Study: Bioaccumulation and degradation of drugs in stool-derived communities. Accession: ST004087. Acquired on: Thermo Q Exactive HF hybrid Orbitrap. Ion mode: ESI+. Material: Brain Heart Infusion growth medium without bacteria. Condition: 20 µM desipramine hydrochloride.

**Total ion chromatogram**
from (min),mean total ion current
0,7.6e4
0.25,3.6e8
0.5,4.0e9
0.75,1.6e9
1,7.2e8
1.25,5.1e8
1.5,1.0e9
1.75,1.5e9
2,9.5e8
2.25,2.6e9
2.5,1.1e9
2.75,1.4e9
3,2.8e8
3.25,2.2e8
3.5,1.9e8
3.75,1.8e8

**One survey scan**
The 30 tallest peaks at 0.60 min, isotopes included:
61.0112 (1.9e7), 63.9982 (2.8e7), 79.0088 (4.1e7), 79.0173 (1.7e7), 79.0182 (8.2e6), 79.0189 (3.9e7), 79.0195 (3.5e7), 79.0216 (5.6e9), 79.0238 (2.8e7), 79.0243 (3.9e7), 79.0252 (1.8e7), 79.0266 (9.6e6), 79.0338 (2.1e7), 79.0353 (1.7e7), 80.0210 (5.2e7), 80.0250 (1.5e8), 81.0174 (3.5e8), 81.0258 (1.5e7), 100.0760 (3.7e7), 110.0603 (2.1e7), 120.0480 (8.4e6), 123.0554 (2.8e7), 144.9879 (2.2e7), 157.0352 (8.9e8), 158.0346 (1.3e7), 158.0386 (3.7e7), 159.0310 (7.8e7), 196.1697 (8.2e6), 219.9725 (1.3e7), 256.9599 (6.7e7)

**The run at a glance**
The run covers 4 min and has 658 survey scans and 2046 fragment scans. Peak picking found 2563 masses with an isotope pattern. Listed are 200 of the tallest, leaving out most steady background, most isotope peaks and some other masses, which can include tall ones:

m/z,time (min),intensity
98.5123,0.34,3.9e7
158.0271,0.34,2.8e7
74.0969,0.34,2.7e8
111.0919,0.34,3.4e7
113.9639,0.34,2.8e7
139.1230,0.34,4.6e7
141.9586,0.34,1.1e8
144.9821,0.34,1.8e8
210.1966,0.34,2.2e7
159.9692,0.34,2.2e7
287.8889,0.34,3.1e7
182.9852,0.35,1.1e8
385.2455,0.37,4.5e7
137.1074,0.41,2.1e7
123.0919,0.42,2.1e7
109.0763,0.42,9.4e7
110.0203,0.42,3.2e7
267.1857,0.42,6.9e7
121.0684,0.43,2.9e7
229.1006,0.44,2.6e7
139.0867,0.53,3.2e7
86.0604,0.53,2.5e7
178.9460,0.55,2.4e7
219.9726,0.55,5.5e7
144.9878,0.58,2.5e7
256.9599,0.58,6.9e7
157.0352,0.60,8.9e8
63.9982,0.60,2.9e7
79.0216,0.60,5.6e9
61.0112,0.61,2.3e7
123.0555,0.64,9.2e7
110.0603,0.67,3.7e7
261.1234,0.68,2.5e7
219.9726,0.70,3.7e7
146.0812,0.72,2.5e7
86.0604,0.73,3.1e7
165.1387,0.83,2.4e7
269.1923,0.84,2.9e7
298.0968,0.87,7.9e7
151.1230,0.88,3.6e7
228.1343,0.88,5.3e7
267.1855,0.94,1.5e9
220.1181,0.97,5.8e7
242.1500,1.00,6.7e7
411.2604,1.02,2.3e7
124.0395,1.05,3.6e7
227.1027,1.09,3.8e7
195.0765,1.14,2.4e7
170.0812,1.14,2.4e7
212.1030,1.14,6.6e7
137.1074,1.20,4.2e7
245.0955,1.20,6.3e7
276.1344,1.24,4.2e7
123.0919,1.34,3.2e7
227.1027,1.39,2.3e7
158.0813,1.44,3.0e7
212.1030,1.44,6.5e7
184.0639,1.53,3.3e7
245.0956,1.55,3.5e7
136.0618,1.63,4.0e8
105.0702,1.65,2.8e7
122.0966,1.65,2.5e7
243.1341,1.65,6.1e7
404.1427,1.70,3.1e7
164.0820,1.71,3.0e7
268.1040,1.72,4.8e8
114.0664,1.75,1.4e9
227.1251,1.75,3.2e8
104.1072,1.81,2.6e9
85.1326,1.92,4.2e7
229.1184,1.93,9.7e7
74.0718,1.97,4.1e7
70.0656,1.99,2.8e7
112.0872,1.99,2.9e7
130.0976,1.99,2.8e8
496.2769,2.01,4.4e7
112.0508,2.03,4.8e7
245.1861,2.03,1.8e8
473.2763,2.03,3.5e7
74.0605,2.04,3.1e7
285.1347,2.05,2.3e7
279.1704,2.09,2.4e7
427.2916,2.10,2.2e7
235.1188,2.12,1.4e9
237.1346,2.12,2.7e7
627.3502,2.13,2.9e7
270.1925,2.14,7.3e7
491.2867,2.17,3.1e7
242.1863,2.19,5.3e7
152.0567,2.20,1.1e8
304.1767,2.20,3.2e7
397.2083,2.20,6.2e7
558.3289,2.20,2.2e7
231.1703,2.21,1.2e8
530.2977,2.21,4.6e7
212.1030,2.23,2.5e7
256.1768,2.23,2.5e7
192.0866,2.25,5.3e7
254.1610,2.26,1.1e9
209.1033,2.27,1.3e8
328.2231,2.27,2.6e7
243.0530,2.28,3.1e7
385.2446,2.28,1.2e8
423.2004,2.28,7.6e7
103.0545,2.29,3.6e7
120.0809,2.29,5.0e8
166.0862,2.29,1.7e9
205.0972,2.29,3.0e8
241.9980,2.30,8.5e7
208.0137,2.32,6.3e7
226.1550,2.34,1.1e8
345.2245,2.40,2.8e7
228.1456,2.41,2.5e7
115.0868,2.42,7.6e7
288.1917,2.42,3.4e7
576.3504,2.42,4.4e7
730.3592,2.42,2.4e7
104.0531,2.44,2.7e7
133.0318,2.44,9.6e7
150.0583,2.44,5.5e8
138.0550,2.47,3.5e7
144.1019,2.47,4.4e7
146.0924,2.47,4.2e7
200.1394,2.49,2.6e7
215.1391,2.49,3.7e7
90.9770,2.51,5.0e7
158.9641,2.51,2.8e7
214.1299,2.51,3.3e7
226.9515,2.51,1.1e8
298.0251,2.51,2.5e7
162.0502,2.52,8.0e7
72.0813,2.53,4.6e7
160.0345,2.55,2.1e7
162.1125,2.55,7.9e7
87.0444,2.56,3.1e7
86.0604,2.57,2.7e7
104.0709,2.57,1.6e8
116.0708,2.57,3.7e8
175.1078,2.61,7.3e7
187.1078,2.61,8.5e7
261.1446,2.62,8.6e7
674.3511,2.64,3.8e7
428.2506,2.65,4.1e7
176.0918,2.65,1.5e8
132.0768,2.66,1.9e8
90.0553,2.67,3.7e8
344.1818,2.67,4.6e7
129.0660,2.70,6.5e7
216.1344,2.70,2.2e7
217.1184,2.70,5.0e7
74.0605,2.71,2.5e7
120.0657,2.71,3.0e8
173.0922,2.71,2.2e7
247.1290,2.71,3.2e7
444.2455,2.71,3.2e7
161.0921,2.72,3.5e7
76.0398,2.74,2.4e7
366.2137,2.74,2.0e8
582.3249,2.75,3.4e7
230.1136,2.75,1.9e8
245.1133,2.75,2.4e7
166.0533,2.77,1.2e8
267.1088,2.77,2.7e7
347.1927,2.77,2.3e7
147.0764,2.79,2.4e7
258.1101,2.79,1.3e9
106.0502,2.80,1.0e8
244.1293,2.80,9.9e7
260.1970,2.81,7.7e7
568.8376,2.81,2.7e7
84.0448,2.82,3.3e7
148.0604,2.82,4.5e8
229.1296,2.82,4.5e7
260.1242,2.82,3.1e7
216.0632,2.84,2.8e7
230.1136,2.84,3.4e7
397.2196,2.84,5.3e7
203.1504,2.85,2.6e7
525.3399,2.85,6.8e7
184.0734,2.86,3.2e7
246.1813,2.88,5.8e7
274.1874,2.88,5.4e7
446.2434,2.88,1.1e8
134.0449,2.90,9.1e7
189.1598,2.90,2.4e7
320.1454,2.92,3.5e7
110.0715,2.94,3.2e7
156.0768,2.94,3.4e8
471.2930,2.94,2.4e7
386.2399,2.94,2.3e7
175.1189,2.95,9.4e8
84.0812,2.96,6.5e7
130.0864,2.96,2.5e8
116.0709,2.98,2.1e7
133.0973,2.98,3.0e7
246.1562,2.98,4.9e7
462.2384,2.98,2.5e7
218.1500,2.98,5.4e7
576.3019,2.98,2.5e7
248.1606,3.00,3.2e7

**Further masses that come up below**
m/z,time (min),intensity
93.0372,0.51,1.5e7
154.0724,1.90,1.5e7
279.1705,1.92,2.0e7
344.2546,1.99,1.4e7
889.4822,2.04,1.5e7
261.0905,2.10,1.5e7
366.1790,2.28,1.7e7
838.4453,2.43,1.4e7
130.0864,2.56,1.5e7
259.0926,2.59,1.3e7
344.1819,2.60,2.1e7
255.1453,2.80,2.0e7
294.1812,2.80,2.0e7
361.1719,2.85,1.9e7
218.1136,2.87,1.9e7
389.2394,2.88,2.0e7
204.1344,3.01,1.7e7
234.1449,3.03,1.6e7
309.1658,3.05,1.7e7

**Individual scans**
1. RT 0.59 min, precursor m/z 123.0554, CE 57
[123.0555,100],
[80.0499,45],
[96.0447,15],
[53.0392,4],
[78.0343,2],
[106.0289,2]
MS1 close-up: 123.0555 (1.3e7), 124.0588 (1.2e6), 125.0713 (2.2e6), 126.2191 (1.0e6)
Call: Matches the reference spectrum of Nicotinamide. Formula C6H6N2O, ion [M+H]+, structure NC(=O)c1cccnc1.
Peak assignments: 123.0555: C6H7N2O+ (precursor) | 106.0289: C6H4NO+ | 96.0447: C5H6NO+ | 80.0499: C5H6N+ | 78.0343: C5H4N+ | 53.0392: C4H5+

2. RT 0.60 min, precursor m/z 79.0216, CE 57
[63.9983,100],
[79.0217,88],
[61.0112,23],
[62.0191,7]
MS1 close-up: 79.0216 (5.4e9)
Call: Dimethyl sulfoxide, C[S+](C)[O-]; C2H6OS, [M+H]+. No standard was run. (p = 0.90).
Chance of each structure for C2H6OS [M+H]+: 0.90 Dimethyl sulfoxide, C[S+](C)[O-] | 0.10 not listed
Peak assignments: 79.0217: C2H7OS+ (precursor) | 61.0112: C2H5S+

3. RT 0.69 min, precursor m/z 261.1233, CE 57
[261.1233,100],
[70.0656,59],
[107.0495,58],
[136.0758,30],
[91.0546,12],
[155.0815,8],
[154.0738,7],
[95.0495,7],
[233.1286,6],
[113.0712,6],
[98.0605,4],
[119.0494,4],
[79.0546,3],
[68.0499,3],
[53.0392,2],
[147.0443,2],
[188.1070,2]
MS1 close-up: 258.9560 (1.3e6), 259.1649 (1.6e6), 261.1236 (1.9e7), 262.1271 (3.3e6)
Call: cyclo(tyrosyl-prolyl), C14H16N2O3, [M+H]+, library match (level 2). SMILES O=C1C(Cc2ccc(O)cc2)N=C(O)C2CCCN12.
Peak assignments: 261.1233: C14H17N2O3+ (precursor) | 233.1286: C13H17N2O2+ | 188.1070: C12H14NO+ | 155.0815: C7H11N2O2+ | 154.0738: C7H10N2O2+• | 147.0443: C9H7O2+ | 136.0758: C8H10NO+ tyrosine immonium | 119.0494: C8H7O+ | 113.0712: C5H9N2O+ | 107.0495: C7H7O+ hydroxybenzyl | 98.0605: C5H8NO+ | 95.0495: C6H7O+ | 91.0546: C7H7+ benzyl/tropylium | 79.0546: C6H7+ | 70.0656: C4H8N+ pyrrolinium (proline/pyrrolidine immonium)

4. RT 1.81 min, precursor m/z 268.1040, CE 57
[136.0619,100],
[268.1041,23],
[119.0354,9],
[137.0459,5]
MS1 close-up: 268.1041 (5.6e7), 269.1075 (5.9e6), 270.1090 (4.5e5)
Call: Adenosine, C10H13N5O4, [M+H]+, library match (level 2). SMILES Nc1ncnc2c1ncn2C1OC(CO)C(O)C1O.
Peak assignments: 268.1041: C10H14N5O4+ (precursor) | 137.0459: C5H5N4O+ | 136.0619: C5H6N5+ protonated adenine | 119.0354: C5H3N4+

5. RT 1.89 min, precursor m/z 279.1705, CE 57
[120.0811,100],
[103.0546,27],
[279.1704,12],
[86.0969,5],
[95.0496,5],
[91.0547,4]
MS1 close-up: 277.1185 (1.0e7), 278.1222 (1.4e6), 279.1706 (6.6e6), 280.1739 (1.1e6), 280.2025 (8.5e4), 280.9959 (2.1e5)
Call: Tentatively 2-[[(2S)-2-amino-3-phenylpropanoyl]amino]hexanoic acid, CCCCC(NC(=O)C(N)Cc1ccccc1)C(=O)O or a related isomer (C15H22N2O3, [M+H]+). (p = 0.52). Likely class: Carboxylic acids and derivatives.
Peak assignments: 279.1704: C15H23N2O3+ (precursor) | 120.0811: C8H10N+ | 103.0546: C8H7+ | 95.0496: C6H7O+ | 91.0547: C7H7+ | 86.0969: C5H12N+

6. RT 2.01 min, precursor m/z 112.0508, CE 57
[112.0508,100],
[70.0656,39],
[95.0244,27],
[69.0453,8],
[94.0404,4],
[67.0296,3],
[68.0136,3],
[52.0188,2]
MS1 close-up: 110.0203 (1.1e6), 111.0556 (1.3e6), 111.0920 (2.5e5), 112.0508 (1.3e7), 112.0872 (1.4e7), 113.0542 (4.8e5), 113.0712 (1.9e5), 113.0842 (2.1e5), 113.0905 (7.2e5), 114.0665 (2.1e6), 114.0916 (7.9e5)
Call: [M+H]+ of C4H5N3O, probably Cytosine, N=c1ccnc(O)[nH]1. The spectrum may be mixed.

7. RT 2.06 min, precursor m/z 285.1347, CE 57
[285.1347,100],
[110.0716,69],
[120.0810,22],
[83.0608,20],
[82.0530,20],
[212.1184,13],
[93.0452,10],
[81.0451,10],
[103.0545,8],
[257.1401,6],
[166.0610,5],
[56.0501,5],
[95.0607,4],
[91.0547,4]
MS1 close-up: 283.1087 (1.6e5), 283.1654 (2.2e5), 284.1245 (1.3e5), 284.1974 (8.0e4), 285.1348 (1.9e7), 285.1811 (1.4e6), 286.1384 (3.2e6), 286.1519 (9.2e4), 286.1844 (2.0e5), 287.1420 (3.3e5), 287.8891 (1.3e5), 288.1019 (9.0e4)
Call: Tentatively CYCLO(-HIS-PHE), O=C1NC(Cc2cnc[nH]2)C(=O)NC1Cc1ccccc1 or a related isomer (C15H16N4O2, [M+H]+). (p = 0.70).
Peak assignments: 285.1347: C15H17N4O2+ (precursor) | 257.1401: C14H17N4O+ | 212.1184: C13H14N3+ | 166.0610: C7H8N3O2+ | 120.0810: C8H10N+ | 110.0716: C5H8N3+ | 103.0545: C8H7+ | 95.0607: C5H7N2+ | 93.0452: C5H5N2+ | 91.0547: C7H7+ | 83.0608: C4H7N2+ | 81.0451: C4H5N2+ | 56.0501: C3H6N+

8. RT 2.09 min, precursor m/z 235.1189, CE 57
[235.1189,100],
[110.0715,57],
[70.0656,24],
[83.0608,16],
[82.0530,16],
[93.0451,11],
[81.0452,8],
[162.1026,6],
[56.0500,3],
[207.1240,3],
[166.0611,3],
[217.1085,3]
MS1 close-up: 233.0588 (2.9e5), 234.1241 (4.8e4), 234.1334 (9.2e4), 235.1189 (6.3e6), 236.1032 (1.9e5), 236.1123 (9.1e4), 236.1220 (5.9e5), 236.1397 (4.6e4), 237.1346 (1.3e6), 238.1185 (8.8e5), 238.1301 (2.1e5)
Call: [M+H]+ of Cyclo(his-pro) (C11H14N4O2); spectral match. O=C1NC(Cc2cnc[nH]2)C(=O)N2CCCC12.
Peak assignments: 235.1189: C11H15N4O2+ (precursor) | 217.1085: C11H13N4O+ | 207.1240: C10H15N4O+ | 166.0611: C7H8N3O2+ | 162.1026: C9H12N3+ | 110.0715: C5H8N3+ histidine immonium | 93.0451: C5H5N2+ | 83.0608: C4H7N2+ | 81.0452: C4H5N2+ | 70.0656: C4H8N+ pyrrolinium (proline/pyrrolidine immonium) | 56.0500: C3H6N+

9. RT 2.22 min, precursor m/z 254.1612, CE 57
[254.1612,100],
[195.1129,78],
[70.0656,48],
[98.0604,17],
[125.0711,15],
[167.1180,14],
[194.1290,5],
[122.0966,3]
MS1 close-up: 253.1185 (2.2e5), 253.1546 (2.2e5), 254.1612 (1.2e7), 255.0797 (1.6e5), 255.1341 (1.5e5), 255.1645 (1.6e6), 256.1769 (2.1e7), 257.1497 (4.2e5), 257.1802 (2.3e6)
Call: Tentatively Verpacamide A, NC(N)=NCCCC1NC(=O)C2CCCN2C1=O or a related isomer (C11H19N5O2, [M+H]+). (p = 0.65).
Peak assignments: 254.1612: C11H20N5O2+ (precursor) | 195.1129: C10H15N2O2+ | 194.1290: C10H16N3O+ | 167.1180: C9H15N2O+ | 125.0711: C6H9N2O+ | 122.0966: C8H12N+ | 98.0604: C5H8NO+ | 70.0656: C4H8N+

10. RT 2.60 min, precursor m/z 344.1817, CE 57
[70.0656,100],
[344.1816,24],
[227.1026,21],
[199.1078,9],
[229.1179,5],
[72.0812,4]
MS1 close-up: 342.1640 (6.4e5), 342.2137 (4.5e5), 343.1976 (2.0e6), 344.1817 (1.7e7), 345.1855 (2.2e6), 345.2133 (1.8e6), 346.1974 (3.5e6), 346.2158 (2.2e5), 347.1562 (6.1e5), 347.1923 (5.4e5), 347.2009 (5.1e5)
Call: Likely Pro-Glu-Val, CC(C)C(NC(=O)C(CCC(=O)O)NC(=O)C1CCCN1)C(=O)O or a close isomer (C15H25N3O6, [M+H]+). (p = 0.77).
Peak assignments: 344.1816: C15H26N3O6+ (precursor) | 227.1026: C10H15N2O4+ | 199.1078: C9H15N2O3+ | 72.0812: C4H10N+ | 70.0656: C4H8N+

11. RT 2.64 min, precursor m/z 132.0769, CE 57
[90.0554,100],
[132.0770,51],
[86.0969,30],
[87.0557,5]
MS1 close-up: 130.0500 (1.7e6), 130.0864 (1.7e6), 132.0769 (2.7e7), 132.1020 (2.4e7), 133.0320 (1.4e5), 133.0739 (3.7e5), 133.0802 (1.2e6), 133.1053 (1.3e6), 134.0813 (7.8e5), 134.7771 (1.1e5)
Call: [M+H]+ of C4H9N3O2, probably Creatine, CN(CC(=O)O)C(=N)N. (p = 0.89).
Chance of each structure for C4H9N3O2 [M+H]+: 0.89 Creatine, CN(CC(=O)O)C(=N)N | 0.11 not listed
Peak assignments: 132.0770: C4H10N3O2+ (precursor) | 90.0554: C3H8NO2+ | 87.0557: C3H7N2O+

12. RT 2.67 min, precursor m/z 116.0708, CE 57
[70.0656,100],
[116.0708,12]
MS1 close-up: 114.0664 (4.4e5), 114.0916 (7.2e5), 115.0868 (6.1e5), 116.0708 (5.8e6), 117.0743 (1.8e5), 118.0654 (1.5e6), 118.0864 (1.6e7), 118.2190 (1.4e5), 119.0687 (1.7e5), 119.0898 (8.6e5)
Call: [M+H]+ of C5H9NO2, probably Proline, O=C(O)C1CCCN1. A better scan would help confirm this. (p = 0.84).
Chance of each structure for C5H9NO2 [M+H]+: 0.84 Proline, O=C(O)C1CCCN1 | 0.16 not listed
Peak assignments: 116.0708: C5H10NO2+ (precursor) | 70.0656: C4H8N+ pyrrolinium (proline/pyrrolidine immonium)

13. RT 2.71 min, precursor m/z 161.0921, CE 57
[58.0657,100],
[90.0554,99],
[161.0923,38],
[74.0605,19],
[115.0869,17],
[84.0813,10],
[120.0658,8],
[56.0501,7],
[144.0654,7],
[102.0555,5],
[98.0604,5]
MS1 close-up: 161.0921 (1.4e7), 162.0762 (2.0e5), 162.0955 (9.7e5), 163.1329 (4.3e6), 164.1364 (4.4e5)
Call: Likely alanyl-L-alanine, CC(N)C(=O)NC(C)C(=O)O or a close isomer (C6H12N2O3, [M+H]+). (p = 0.71).
Peak assignments: 161.0923: C6H13N2O3+ (precursor) | 144.0654: C6H10NO3+ | 120.0658: C4H10NO3+ | 115.0869: C5H11N2O+ | 102.0555: C4H8NO2+ | 98.0604: C5H8NO+ | 90.0554: C3H8NO2+ | 84.0813: C5H10N+ | 74.0605: C3H8NO+ | 58.0657: C3H8N+ | 56.0501: C3H6N+

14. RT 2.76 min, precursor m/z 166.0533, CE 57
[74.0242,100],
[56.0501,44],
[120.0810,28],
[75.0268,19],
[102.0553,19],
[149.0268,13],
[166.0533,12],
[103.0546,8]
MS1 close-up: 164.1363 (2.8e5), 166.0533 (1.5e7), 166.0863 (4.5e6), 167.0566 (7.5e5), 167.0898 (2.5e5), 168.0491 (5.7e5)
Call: [M+H]+, C5H11NO3S, CS(=O)CCC(N)C(=O)O, Methionine sulfoxide [level 2] A positional isomer or stereoisomer could give the same spectrum.
Peak assignments: 166.0533: C5H12NO3S+ (precursor) | 149.0268: C5H9O3S+ | 102.0553: C4H8NO2+ | 74.0242: C2H4NO2+ | 56.0501: C3H6N+

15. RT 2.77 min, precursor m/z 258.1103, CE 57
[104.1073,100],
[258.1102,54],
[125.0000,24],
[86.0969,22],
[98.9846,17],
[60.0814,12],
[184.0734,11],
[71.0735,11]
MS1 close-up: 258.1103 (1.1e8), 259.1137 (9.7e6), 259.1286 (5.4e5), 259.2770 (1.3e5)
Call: Glycero-3-phosphocholine, C8H20NO6P, [M+H]+, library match (level 2). SMILES C[N+](C)(C)CCOP(=O)([O-])OCC(O)CO.
Peak assignments: 258.1102: C8H21NO6P+ (precursor) | 184.0734: C5H15NO4P+ | 125.0000: C2H6O4P+ | 104.1073: C5H14NO+ | 98.9846: H4O4P+ | 86.0969: C5H12N+ | 60.0814: C3H10N+

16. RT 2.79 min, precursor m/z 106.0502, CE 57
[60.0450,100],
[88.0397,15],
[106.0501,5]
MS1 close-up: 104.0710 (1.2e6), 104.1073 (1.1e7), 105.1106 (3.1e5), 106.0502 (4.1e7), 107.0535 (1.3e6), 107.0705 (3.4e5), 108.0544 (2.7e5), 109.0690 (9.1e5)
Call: SERINE, NC(CO)C(=O)O; C3H7NO3, [M+H]+. No standard was run. (p = 0.92).
Chance of each structure for C3H7NO3 [M+H]+: 0.92 SERINE, NC(CO)C(=O)O | 0.08 not listed
Peak assignments: 106.0501: C3H8NO3+ (precursor) | 88.0397: C3H6NO2+ | 60.0450: C2H6NO+

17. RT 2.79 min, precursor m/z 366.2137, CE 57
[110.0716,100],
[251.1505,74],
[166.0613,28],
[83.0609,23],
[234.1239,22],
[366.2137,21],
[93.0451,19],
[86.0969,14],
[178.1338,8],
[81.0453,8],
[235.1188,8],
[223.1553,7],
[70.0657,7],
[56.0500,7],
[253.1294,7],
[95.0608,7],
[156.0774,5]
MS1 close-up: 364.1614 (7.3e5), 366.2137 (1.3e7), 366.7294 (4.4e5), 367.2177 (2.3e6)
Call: Tentatively CC(C)CC(N)C(=O)NC(Cc1cnc[nH]1)C(=O)N1CCCC1C(=O)O or a related isomer (C17H27N5O4, [M+H]+). (p = 0.52).
Chance of each structure for C17H27N5O4 [M+H]+: 0.39 CC(C)CC(N)C(=O)NC(Cc1cnc[nH]1)C(=O)N1CCCC1C(=O)O | 0.17 CCC(C)C(N)C(=O)NC(Cc1cnc[nH]1)C(=O)N1CCCC1C(=O)O | 0.44 not listed
Peak assignments: 366.2137: C17H28N5O4+ (precursor) | 253.1294: C11H17N4O3+ | 251.1505: C12H19N4O2+ | 235.1188: C11H15N4O2+ | 234.1239: C12H16N3O2+ | 223.1553: C11H19N4O+ | 178.1338: C10H16N3+ | 166.0613: C7H8N3O2+ | 156.0774: C6H10N3O2+ | 110.0716: C5H8N3+ | 95.0608: C5H7N2+ | 93.0451: C5H5N2+ | 86.0969: C5H12N+ | 83.0609: C4H7N2+ | 81.0453: C4H5N2+ | 70.0657: C4H8N+ | 56.0500: C3H6N+

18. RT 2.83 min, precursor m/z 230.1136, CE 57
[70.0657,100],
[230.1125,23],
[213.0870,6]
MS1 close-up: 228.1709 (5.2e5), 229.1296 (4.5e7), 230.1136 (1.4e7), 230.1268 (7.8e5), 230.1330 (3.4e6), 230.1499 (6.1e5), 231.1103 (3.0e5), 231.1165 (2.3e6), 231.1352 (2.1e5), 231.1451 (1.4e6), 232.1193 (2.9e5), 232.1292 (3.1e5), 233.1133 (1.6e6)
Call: Tentatively prolylasparagine, NC(=O)CC(NC(=O)C1CCCN1)C(=O)O or a related isomer (C9H15N3O4, [M+H]+). (p = 0.69). Likely class: Peptidomimetics.
Peak assignments: 230.1125: C9H16N3O4+ (precursor) | 213.0870: C9H13N2O4+ | 70.0657: C4H8N+

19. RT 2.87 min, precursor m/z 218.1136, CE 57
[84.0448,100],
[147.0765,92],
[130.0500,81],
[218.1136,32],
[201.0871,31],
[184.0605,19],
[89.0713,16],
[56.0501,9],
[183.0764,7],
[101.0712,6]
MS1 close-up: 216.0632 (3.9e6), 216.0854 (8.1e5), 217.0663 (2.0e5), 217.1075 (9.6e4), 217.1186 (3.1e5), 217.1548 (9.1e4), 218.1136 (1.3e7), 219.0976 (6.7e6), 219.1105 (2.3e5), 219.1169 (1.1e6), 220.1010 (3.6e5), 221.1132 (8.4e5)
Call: Tentatively Alanyl-l-glutamine, CC(N)C(=O)NC(CCC(N)=O)C(=O)O or a related isomer (C8H15N3O4, [M+H]+). (p = 0.66).
Peak assignments: 218.1136: C8H16N3O4+ (precursor) | 201.0871: C8H13N2O4+ | 183.0764: C8H11N2O3+ | 147.0765: C5H11N2O3+ | 130.0500: C5H8NO3+ | 101.0712: C4H9N2O+ | 89.0713: C3H9N2O+ | 84.0448: C4H6NO+ | 56.0501: C3H6N+

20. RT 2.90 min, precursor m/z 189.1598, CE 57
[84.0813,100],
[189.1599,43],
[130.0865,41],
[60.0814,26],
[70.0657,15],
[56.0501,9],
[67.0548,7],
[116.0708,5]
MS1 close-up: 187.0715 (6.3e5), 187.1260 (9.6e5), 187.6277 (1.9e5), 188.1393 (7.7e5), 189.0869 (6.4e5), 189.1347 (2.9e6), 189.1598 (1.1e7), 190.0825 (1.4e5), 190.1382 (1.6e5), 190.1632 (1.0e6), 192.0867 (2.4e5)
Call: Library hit: Nepsilon,nepsilon,nepsilon-trimethyllysine; C9H20N2O2; [M+H]+; O=C([O-])C(N)CCCC[N+](C)(C)C. No standard was run, so an isomer is possible.
Peak assignments: 189.1599: C9H21N2O2+ (precursor) | 130.0865: C6H12NO2+ | 84.0813: C5H10N+ | 67.0548: C5H7+ | 60.0814: C3H10N+ protonated trimethylamine | 56.0501: C3H6N+

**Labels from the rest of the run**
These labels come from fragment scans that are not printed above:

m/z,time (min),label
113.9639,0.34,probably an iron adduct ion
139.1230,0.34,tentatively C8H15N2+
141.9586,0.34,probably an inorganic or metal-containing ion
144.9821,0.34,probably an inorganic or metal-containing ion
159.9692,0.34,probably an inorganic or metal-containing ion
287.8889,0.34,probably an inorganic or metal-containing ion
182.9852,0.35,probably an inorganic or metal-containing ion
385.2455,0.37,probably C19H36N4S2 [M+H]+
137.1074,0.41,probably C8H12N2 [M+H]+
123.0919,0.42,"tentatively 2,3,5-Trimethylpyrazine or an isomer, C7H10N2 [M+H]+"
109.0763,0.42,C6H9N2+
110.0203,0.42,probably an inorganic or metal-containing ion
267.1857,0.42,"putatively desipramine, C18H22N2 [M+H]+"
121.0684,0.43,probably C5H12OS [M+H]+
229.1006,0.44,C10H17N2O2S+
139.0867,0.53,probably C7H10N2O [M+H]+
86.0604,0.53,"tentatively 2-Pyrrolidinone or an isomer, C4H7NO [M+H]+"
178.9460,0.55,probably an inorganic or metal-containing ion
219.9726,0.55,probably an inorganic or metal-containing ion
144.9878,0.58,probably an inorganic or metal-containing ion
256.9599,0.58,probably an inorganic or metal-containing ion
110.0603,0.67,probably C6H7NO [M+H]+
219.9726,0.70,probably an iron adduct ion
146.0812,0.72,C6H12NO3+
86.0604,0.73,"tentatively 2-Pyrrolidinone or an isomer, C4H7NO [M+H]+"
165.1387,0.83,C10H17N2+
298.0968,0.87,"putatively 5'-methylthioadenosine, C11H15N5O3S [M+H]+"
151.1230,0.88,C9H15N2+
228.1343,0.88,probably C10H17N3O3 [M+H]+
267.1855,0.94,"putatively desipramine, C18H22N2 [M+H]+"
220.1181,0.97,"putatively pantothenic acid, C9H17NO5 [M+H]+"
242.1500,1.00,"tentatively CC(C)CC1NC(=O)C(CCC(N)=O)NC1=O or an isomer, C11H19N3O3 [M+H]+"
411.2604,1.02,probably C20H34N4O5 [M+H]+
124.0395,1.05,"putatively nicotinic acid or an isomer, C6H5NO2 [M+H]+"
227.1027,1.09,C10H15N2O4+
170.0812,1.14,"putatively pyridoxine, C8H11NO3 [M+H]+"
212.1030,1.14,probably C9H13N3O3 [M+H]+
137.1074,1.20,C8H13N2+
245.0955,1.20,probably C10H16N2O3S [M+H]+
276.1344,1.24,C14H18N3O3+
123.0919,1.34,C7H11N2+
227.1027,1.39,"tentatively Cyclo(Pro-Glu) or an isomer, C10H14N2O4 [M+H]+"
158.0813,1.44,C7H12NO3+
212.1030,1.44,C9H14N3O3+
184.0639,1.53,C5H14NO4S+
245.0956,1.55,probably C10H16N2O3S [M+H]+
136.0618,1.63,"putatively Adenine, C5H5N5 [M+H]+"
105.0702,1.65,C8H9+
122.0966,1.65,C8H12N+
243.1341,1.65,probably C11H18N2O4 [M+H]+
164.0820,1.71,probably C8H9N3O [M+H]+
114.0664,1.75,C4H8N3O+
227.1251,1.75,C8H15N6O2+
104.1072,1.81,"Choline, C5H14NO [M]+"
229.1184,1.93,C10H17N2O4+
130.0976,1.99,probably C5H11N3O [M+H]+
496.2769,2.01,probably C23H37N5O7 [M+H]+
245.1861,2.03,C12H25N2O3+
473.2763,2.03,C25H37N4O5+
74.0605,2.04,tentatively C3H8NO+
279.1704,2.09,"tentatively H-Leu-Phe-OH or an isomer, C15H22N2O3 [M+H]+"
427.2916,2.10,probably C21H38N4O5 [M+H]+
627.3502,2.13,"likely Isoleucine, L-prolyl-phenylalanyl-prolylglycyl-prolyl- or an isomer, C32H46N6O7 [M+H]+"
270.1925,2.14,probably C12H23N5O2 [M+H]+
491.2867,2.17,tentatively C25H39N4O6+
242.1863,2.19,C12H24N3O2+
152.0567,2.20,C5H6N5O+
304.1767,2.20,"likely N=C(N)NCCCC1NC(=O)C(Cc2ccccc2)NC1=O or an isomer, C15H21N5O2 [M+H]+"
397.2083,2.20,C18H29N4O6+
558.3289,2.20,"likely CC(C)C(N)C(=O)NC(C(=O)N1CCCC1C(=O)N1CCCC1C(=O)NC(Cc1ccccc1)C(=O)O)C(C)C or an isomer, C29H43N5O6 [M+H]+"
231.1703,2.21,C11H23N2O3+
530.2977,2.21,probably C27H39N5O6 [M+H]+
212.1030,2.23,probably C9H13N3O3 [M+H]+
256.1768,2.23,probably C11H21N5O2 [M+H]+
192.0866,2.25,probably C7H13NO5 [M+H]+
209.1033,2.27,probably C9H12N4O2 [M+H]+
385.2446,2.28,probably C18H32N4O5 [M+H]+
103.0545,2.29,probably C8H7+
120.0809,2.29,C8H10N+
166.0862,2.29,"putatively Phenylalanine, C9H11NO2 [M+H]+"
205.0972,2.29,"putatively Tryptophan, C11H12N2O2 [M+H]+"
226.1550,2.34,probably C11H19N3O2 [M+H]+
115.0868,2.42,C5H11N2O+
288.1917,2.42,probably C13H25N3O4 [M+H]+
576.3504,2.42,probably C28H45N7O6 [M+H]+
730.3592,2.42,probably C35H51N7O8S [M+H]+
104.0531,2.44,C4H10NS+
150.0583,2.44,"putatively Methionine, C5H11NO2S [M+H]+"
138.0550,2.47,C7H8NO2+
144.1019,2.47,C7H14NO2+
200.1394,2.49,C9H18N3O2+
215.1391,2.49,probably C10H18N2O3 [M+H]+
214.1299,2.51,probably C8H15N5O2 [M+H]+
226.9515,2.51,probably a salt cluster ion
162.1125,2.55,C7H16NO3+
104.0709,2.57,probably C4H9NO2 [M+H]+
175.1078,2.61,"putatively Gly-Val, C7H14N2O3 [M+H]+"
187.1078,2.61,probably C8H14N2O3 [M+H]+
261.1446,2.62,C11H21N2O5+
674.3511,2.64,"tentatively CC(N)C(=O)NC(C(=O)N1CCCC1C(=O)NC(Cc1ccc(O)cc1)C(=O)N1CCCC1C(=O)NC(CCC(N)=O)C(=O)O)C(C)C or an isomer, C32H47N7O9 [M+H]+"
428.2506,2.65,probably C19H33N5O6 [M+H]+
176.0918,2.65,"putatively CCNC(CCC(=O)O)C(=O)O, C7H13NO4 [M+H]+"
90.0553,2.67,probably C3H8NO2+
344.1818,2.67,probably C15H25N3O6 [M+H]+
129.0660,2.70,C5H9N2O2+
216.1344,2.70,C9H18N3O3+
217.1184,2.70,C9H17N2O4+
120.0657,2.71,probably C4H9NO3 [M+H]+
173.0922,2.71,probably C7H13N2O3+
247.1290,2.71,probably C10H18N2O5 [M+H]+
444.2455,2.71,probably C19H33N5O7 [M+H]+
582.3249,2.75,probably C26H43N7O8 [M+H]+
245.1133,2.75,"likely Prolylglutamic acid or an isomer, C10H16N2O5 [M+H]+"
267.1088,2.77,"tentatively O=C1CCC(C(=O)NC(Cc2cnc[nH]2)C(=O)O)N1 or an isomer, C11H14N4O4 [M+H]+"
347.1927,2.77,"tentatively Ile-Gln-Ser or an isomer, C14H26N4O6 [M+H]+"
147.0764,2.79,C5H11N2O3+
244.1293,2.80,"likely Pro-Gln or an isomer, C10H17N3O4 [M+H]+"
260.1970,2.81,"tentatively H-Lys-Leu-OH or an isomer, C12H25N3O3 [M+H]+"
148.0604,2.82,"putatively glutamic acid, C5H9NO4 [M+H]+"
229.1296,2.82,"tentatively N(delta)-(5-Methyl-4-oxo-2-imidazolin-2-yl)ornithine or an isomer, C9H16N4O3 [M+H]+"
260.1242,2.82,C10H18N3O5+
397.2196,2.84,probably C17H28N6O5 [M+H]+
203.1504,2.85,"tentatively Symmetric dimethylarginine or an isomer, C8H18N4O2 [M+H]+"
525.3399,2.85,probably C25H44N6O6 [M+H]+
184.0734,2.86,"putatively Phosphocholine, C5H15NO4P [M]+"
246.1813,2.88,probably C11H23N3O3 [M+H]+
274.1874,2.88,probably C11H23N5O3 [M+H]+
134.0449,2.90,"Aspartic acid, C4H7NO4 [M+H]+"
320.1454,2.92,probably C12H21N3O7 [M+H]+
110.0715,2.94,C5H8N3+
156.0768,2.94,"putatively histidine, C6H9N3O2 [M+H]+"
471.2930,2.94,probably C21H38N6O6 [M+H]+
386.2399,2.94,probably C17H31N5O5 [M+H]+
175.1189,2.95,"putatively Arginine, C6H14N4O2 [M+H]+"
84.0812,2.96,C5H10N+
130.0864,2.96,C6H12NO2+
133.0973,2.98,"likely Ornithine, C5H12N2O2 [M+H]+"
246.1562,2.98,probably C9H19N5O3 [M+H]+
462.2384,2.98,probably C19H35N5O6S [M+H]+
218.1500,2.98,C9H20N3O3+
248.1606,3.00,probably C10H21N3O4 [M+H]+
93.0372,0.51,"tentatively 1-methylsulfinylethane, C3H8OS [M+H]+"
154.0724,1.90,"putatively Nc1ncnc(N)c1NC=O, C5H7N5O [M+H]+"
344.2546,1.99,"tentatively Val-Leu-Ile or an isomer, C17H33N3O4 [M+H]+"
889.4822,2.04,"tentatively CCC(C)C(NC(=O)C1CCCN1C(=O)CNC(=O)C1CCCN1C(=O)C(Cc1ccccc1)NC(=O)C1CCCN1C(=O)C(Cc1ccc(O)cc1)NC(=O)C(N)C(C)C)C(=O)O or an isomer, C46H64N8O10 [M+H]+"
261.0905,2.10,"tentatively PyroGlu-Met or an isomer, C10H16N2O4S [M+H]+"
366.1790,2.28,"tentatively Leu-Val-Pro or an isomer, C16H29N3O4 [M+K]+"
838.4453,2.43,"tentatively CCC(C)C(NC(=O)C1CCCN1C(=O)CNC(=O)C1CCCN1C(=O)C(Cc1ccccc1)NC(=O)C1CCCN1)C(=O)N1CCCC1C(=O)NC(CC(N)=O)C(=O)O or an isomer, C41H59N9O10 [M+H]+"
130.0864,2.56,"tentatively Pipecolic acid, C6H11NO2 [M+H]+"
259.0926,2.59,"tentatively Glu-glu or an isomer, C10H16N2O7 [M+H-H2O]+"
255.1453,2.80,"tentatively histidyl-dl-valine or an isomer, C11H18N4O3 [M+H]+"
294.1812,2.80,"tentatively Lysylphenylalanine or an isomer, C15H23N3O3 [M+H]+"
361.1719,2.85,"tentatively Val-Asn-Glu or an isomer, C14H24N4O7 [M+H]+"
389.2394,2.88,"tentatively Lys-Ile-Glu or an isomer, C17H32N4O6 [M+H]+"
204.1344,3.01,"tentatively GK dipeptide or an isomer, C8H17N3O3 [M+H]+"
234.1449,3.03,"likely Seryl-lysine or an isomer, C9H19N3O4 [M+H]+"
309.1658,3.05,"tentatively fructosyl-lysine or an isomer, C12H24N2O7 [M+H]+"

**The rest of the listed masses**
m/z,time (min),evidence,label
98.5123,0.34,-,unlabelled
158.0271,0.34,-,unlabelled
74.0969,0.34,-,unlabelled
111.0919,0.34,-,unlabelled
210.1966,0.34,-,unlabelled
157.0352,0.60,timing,"probably [2M+H]+ of the molecule that gives 79.0216 (Dimethyl sulfoxide), usually a lab contaminant"
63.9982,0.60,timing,"probably an in-source fragment of the molecule that gives 79.0216 (Dimethyl sulfoxide), usually a lab contaminant"
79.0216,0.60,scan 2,"Dimethyl sulfoxide, C2H6OS [M+H]+, usually a lab contaminant"
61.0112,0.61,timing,"probably [M+H-H2O]+ of the molecule that gives 79.0216 (Dimethyl sulfoxide), usually a lab contaminant"
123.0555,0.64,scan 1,"putatively Nicotinamide, C6H6N2O [M+H]+"
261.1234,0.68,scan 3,"putatively cyclo(tyrosyl-prolyl), C14H16N2O3 [M+H]+"
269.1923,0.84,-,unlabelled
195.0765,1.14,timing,probably [M+H-NH3]+ of the molecule that gives 212.1030 (C9H13N3O3)
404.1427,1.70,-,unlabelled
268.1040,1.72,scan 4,"putatively Adenosine, C10H13N5O4 [M+H]+"
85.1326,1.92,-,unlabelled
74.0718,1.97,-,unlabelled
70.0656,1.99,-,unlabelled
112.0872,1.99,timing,probably [M+H-H2O]+ of the molecule that gives 130.0976 (C5H11N3O)
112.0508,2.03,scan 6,"likely Cytosine, C4H5N3O [M+H]+ (the spectrum may be mixed)"
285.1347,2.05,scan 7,"tentatively CYCLO(-HIS-PHE) or an isomer, C15H16N4O2 [M+H]+"
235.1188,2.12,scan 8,"putatively Cyclo(his-pro), C11H14N4O2 [M+H]+"
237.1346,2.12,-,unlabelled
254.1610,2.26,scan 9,"tentatively Verpacamide A or an isomer, C11H19N5O2 [M+H]+"
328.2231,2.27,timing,probably [M+H]+ of the molecule that gives 366.1790 (tentatively Leu-Val-Pro or an isomer)
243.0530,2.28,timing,probably [M+K]+ of the molecule that gives 205.0972 (putatively Tryptophan)
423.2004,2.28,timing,probably [M+K]+ of the molecule that gives 385.2446 (C18H32N4O5)
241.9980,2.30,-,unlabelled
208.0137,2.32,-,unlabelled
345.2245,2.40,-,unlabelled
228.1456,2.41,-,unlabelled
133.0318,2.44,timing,probably [M+H-NH3]+ of the molecule that gives 150.0583 (putatively Methionine)
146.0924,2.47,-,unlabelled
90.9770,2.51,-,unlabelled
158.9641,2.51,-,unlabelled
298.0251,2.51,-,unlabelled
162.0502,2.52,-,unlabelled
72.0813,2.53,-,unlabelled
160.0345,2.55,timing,probably [M+2Na-H]+ of the molecule that gives 116.0708 (likely Proline)
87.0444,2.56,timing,probably [M+H-NH3]+ of the molecule that gives 104.0709 (C4H9NO2)
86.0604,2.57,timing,probably [M+H-H2O]+ of the molecule that gives 104.0709 (C4H9NO2)
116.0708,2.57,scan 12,"likely Proline, C5H9NO2 [M+H]+"
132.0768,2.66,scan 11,"likely Creatine, C4H9N3O2 [M+H]+"
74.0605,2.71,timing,probably an in-source fragment of the molecule that gives 161.0921 (likely alanyl-L-alanine or an isomer)
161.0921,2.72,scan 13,"likely alanyl-L-alanine or an isomer, C6H12N2O3 [M+H]+"
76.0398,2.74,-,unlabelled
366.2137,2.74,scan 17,"tentatively CC(C)CC(N)C(=O)NC(Cc1cnc[nH]1)C(=O)N1CCCC1C(=O)O or an isomer, C17H27N5O4 [M+H]+"
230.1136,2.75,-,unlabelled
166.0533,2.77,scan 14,"putatively Methionine sulfoxide, C5H11NO3S [M+H]+"
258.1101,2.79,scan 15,"putatively Glycero-3-phosphocholine, C8H20NO6P [M+H]+"
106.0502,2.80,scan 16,"SERINE, C3H7NO3 [M+H]+"
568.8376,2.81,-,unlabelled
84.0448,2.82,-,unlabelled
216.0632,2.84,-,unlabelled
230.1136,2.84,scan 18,"tentatively prolylasparagine or an isomer, C9H15N3O4 [M+H]+"
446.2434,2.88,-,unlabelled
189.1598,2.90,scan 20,"putatively Nepsilon,nepsilon,nepsilon-trimethyllysine, C9H20N2O2 [M+H]+"
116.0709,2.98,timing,probably [M+H-NH3]+ of the molecule that gives 133.0973 (likely Ornithine)
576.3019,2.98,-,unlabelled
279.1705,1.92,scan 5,"tentatively 2-[[(2S)-2-amino-3-phenylpropanoyl]amino]hexanoic acid or an isomer, C15H22N2O3 [M+H]+"
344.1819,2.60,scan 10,"likely Pro-Glu-Val or an isomer, C15H25N3O6 [M+H]+"
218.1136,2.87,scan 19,"tentatively Alanyl-l-glutamine or an isomer, C8H15N3O4 [M+H]+"

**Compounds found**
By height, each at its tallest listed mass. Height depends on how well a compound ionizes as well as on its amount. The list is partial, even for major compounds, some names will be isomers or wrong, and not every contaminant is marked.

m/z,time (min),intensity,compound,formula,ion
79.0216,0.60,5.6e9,"Dimethyl sulfoxide, usually a lab contaminant",C2H6OS,[M+H]+
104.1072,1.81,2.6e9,Choline,C5H14NO,[M]+
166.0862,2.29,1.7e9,putatively Phenylalanine,C9H11NO2,[M+H]+
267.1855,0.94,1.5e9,putatively desipramine,C18H22N2,[M+H]+
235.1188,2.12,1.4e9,putatively Cyclo(his-pro),C11H14N4O2,[M+H]+
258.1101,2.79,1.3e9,putatively Glycero-3-phosphocholine,C8H20NO6P,[M+H]+
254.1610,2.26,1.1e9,tentatively Verpacamide A or an isomer,C11H19N5O2,[M+H]+
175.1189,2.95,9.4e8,putatively Arginine,C6H14N4O2,[M+H]+
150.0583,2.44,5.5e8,putatively Methionine,C5H11NO2S,[M+H]+
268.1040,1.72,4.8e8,putatively Adenosine,C10H13N5O4,[M+H]+
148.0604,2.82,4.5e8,putatively glutamic acid,C5H9NO4,[M+H]+
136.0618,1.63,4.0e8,putatively Adenine,C5H5N5,[M+H]+
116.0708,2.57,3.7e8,likely Proline,C5H9NO2,[M+H]+
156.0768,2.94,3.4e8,putatively histidine,C6H9N3O2,[M+H]+
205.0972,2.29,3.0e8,putatively Tryptophan,C11H12N2O2,[M+H]+
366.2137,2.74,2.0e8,tentatively CC(C)CC(N)C(=O)NC(Cc1cnc[nH]1)C(=O)N1CCCC1C(=O)O or an isomer,C17H27N5O4,[M+H]+
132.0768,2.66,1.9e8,likely Creatine,C4H9N3O2,[M+H]+
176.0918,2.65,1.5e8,putatively CCNC(CCC(=O)O)C(=O)O,C7H13NO4,[M+H]+
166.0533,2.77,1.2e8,putatively Methionine sulfoxide,C5H11NO3S,[M+H]+
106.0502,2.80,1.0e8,SERINE,C3H7NO3,[M+H]+
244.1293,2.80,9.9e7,likely Pro-Gln or an isomer,C10H17N3O4,[M+H]+
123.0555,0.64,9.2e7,putatively Nicotinamide,C6H6N2O,[M+H]+
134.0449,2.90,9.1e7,Aspartic acid,C4H7NO4,[M+H]+
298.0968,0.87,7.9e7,putatively 5'-methylthioadenosine,C11H15N5O3S,[M+H]+
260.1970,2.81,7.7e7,tentatively H-Lys-Leu-OH or an isomer,C12H25N3O3,[M+H]+
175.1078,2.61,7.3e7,putatively Gly-Val,C7H14N2O3,[M+H]+
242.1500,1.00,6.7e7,tentatively CC(C)CC1NC(=O)C(CCC(N)=O)NC1=O or an isomer,C11H19N3O3,[M+H]+
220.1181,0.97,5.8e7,putatively pantothenic acid,C9H17NO5,[M+H]+
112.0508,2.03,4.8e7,likely Cytosine (the spectrum may be mixed),C4H5N3O,[M+H]+
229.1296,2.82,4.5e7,tentatively N(delta)-(5-Methyl-4-oxo-2-imidazolin-2-yl)ornithine or an isomer,C9H16N4O3,[M+H]+
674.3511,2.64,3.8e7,tentatively CC(N)C(=O)NC(C(=O)N1CCCC1C(=O)NC(Cc1ccc(O)cc1)C(=O)N1CCCC1C(=O)NC(CCC(N)=O)C(=O)O)C(C)C or an isomer,C32H47N7O9,[M+H]+
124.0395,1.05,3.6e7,putatively nicotinic acid or an isomer,C6H5NO2,[M+H]+
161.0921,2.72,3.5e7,likely alanyl-L-alanine or an isomer,C6H12N2O3,[M+H]+
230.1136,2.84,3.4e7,tentatively prolylasparagine or an isomer,C9H15N3O4,[M+H]+
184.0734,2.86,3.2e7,putatively Phosphocholine,C5H15NO4P,[M]+
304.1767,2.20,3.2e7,likely N=C(N)NCCCC1NC(=O)C(Cc2ccccc2)NC1=O or an isomer,C15H21N5O2,[M+H]+
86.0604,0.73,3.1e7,tentatively 2-Pyrrolidinone or an isomer,C4H7NO,[M+H]+
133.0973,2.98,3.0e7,likely Ornithine,C5H12N2O2,[M+H]+
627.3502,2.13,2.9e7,"likely Isoleucine, L-prolyl-phenylalanyl-prolylglycyl-prolyl- or an isomer",C32H46N6O7,[M+H]+
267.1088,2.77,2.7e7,tentatively O=C1CCC(C(=O)NC(Cc2cnc[nH]2)C(=O)O)N1 or an isomer,C11H14N4O4,[M+H]+
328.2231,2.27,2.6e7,tentatively Leu-Val-Pro or an isomer,C16H29N3O4,probably [M+H]+
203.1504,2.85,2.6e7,tentatively Symmetric dimethylarginine or an isomer,C8H18N4O2,[M+H]+
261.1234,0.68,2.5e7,putatively cyclo(tyrosyl-prolyl),C14H16N2O3,[M+H]+
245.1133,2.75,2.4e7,likely Prolylglutamic acid or an isomer,C10H16N2O5,[M+H]+
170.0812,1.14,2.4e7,putatively pyridoxine,C8H11NO3,[M+H]+
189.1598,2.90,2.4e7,"putatively Nepsilon,nepsilon,nepsilon-trimethyllysine",C9H20N2O2,[M+H]+
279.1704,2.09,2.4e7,tentatively H-Leu-Phe-OH or an isomer,C15H22N2O3,[M+H]+
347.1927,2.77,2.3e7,tentatively Ile-Gln-Ser or an isomer,C14H26N4O6,[M+H]+
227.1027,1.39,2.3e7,tentatively Cyclo(Pro-Glu) or an isomer,C10H14N2O4,[M+H]+
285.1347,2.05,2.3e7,tentatively CYCLO(-HIS-PHE) or an isomer,C15H16N4O2,[M+H]+
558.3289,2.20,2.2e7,likely CC(C)C(N)C(=O)NC(C(=O)N1CCCC1C(=O)N1CCCC1C(=O)NC(Cc1ccccc1)C(=O)O)C(C)C or an isomer,C29H43N5O6,[M+H]+
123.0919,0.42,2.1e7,"tentatively 2,3,5-Trimethylpyrazine or an isomer",C7H10N2,[M+H]+
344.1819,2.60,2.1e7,likely Pro-Glu-Val or an isomer,C15H25N3O6,[M+H]+
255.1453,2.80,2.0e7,tentatively histidyl-dl-valine or an isomer,C11H18N4O3,[M+H]+
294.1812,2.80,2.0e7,tentatively Lysylphenylalanine or an isomer,C15H23N3O3,[M+H]+
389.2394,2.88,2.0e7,tentatively Lys-Ile-Glu or an isomer,C17H32N4O6,[M+H]+
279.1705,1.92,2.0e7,tentatively 2-[[(2S)-2-amino-3-phenylpropanoyl]amino]hexanoic acid or an isomer,C15H22N2O3,[M+H]+
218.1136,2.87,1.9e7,tentatively Alanyl-l-glutamine or an isomer,C8H15N3O4,[M+H]+
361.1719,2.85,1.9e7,tentatively Val-Asn-Glu or an isomer,C14H24N4O7,[M+H]+
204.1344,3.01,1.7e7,tentatively GK dipeptide or an isomer,C8H17N3O3,[M+H]+
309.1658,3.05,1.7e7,tentatively fructosyl-lysine or an isomer,C12H24N2O7,[M+H]+
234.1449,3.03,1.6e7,likely Seryl-lysine or an isomer,C9H19N3O4,[M+H]+
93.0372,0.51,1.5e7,tentatively 1-methylsulfinylethane,C3H8OS,[M+H]+
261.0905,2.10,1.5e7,tentatively PyroGlu-Met or an isomer,C10H16N2O4S,[M+H]+
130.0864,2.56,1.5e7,tentatively Pipecolic acid,C6H11NO2,[M+H]+
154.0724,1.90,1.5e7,putatively Nc1ncnc(N)c1NC=O,C5H7N5O,[M+H]+
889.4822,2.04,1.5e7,tentatively CCC(C)C(NC(=O)C1CCCN1C(=O)CNC(=O)C1CCCN1C(=O)C(Cc1ccccc1)NC(=O)C1CCCN1C(=O)C(Cc1ccc(O)cc1)NC(=O)C(N)C(C)C)C(=O)O or an isomer,C46H64N8O10,[M+H]+
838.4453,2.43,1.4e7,tentatively CCC(C)C(NC(=O)C1CCCN1C(=O)CNC(=O)C1CCCN1C(=O)C(Cc1ccccc1)NC(=O)C1CCCN1)C(=O)N1CCCC1C(=O)NC(CC(N)=O)C(=O)O or an isomer,C41H59N9O10,[M+H]+
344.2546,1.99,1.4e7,tentatively Val-Leu-Ile or an isomer,C17H33N3O4,[M+H]+
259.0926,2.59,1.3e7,tentatively Glu-glu or an isomer,C10H16N2O7,[M+H-H2O]+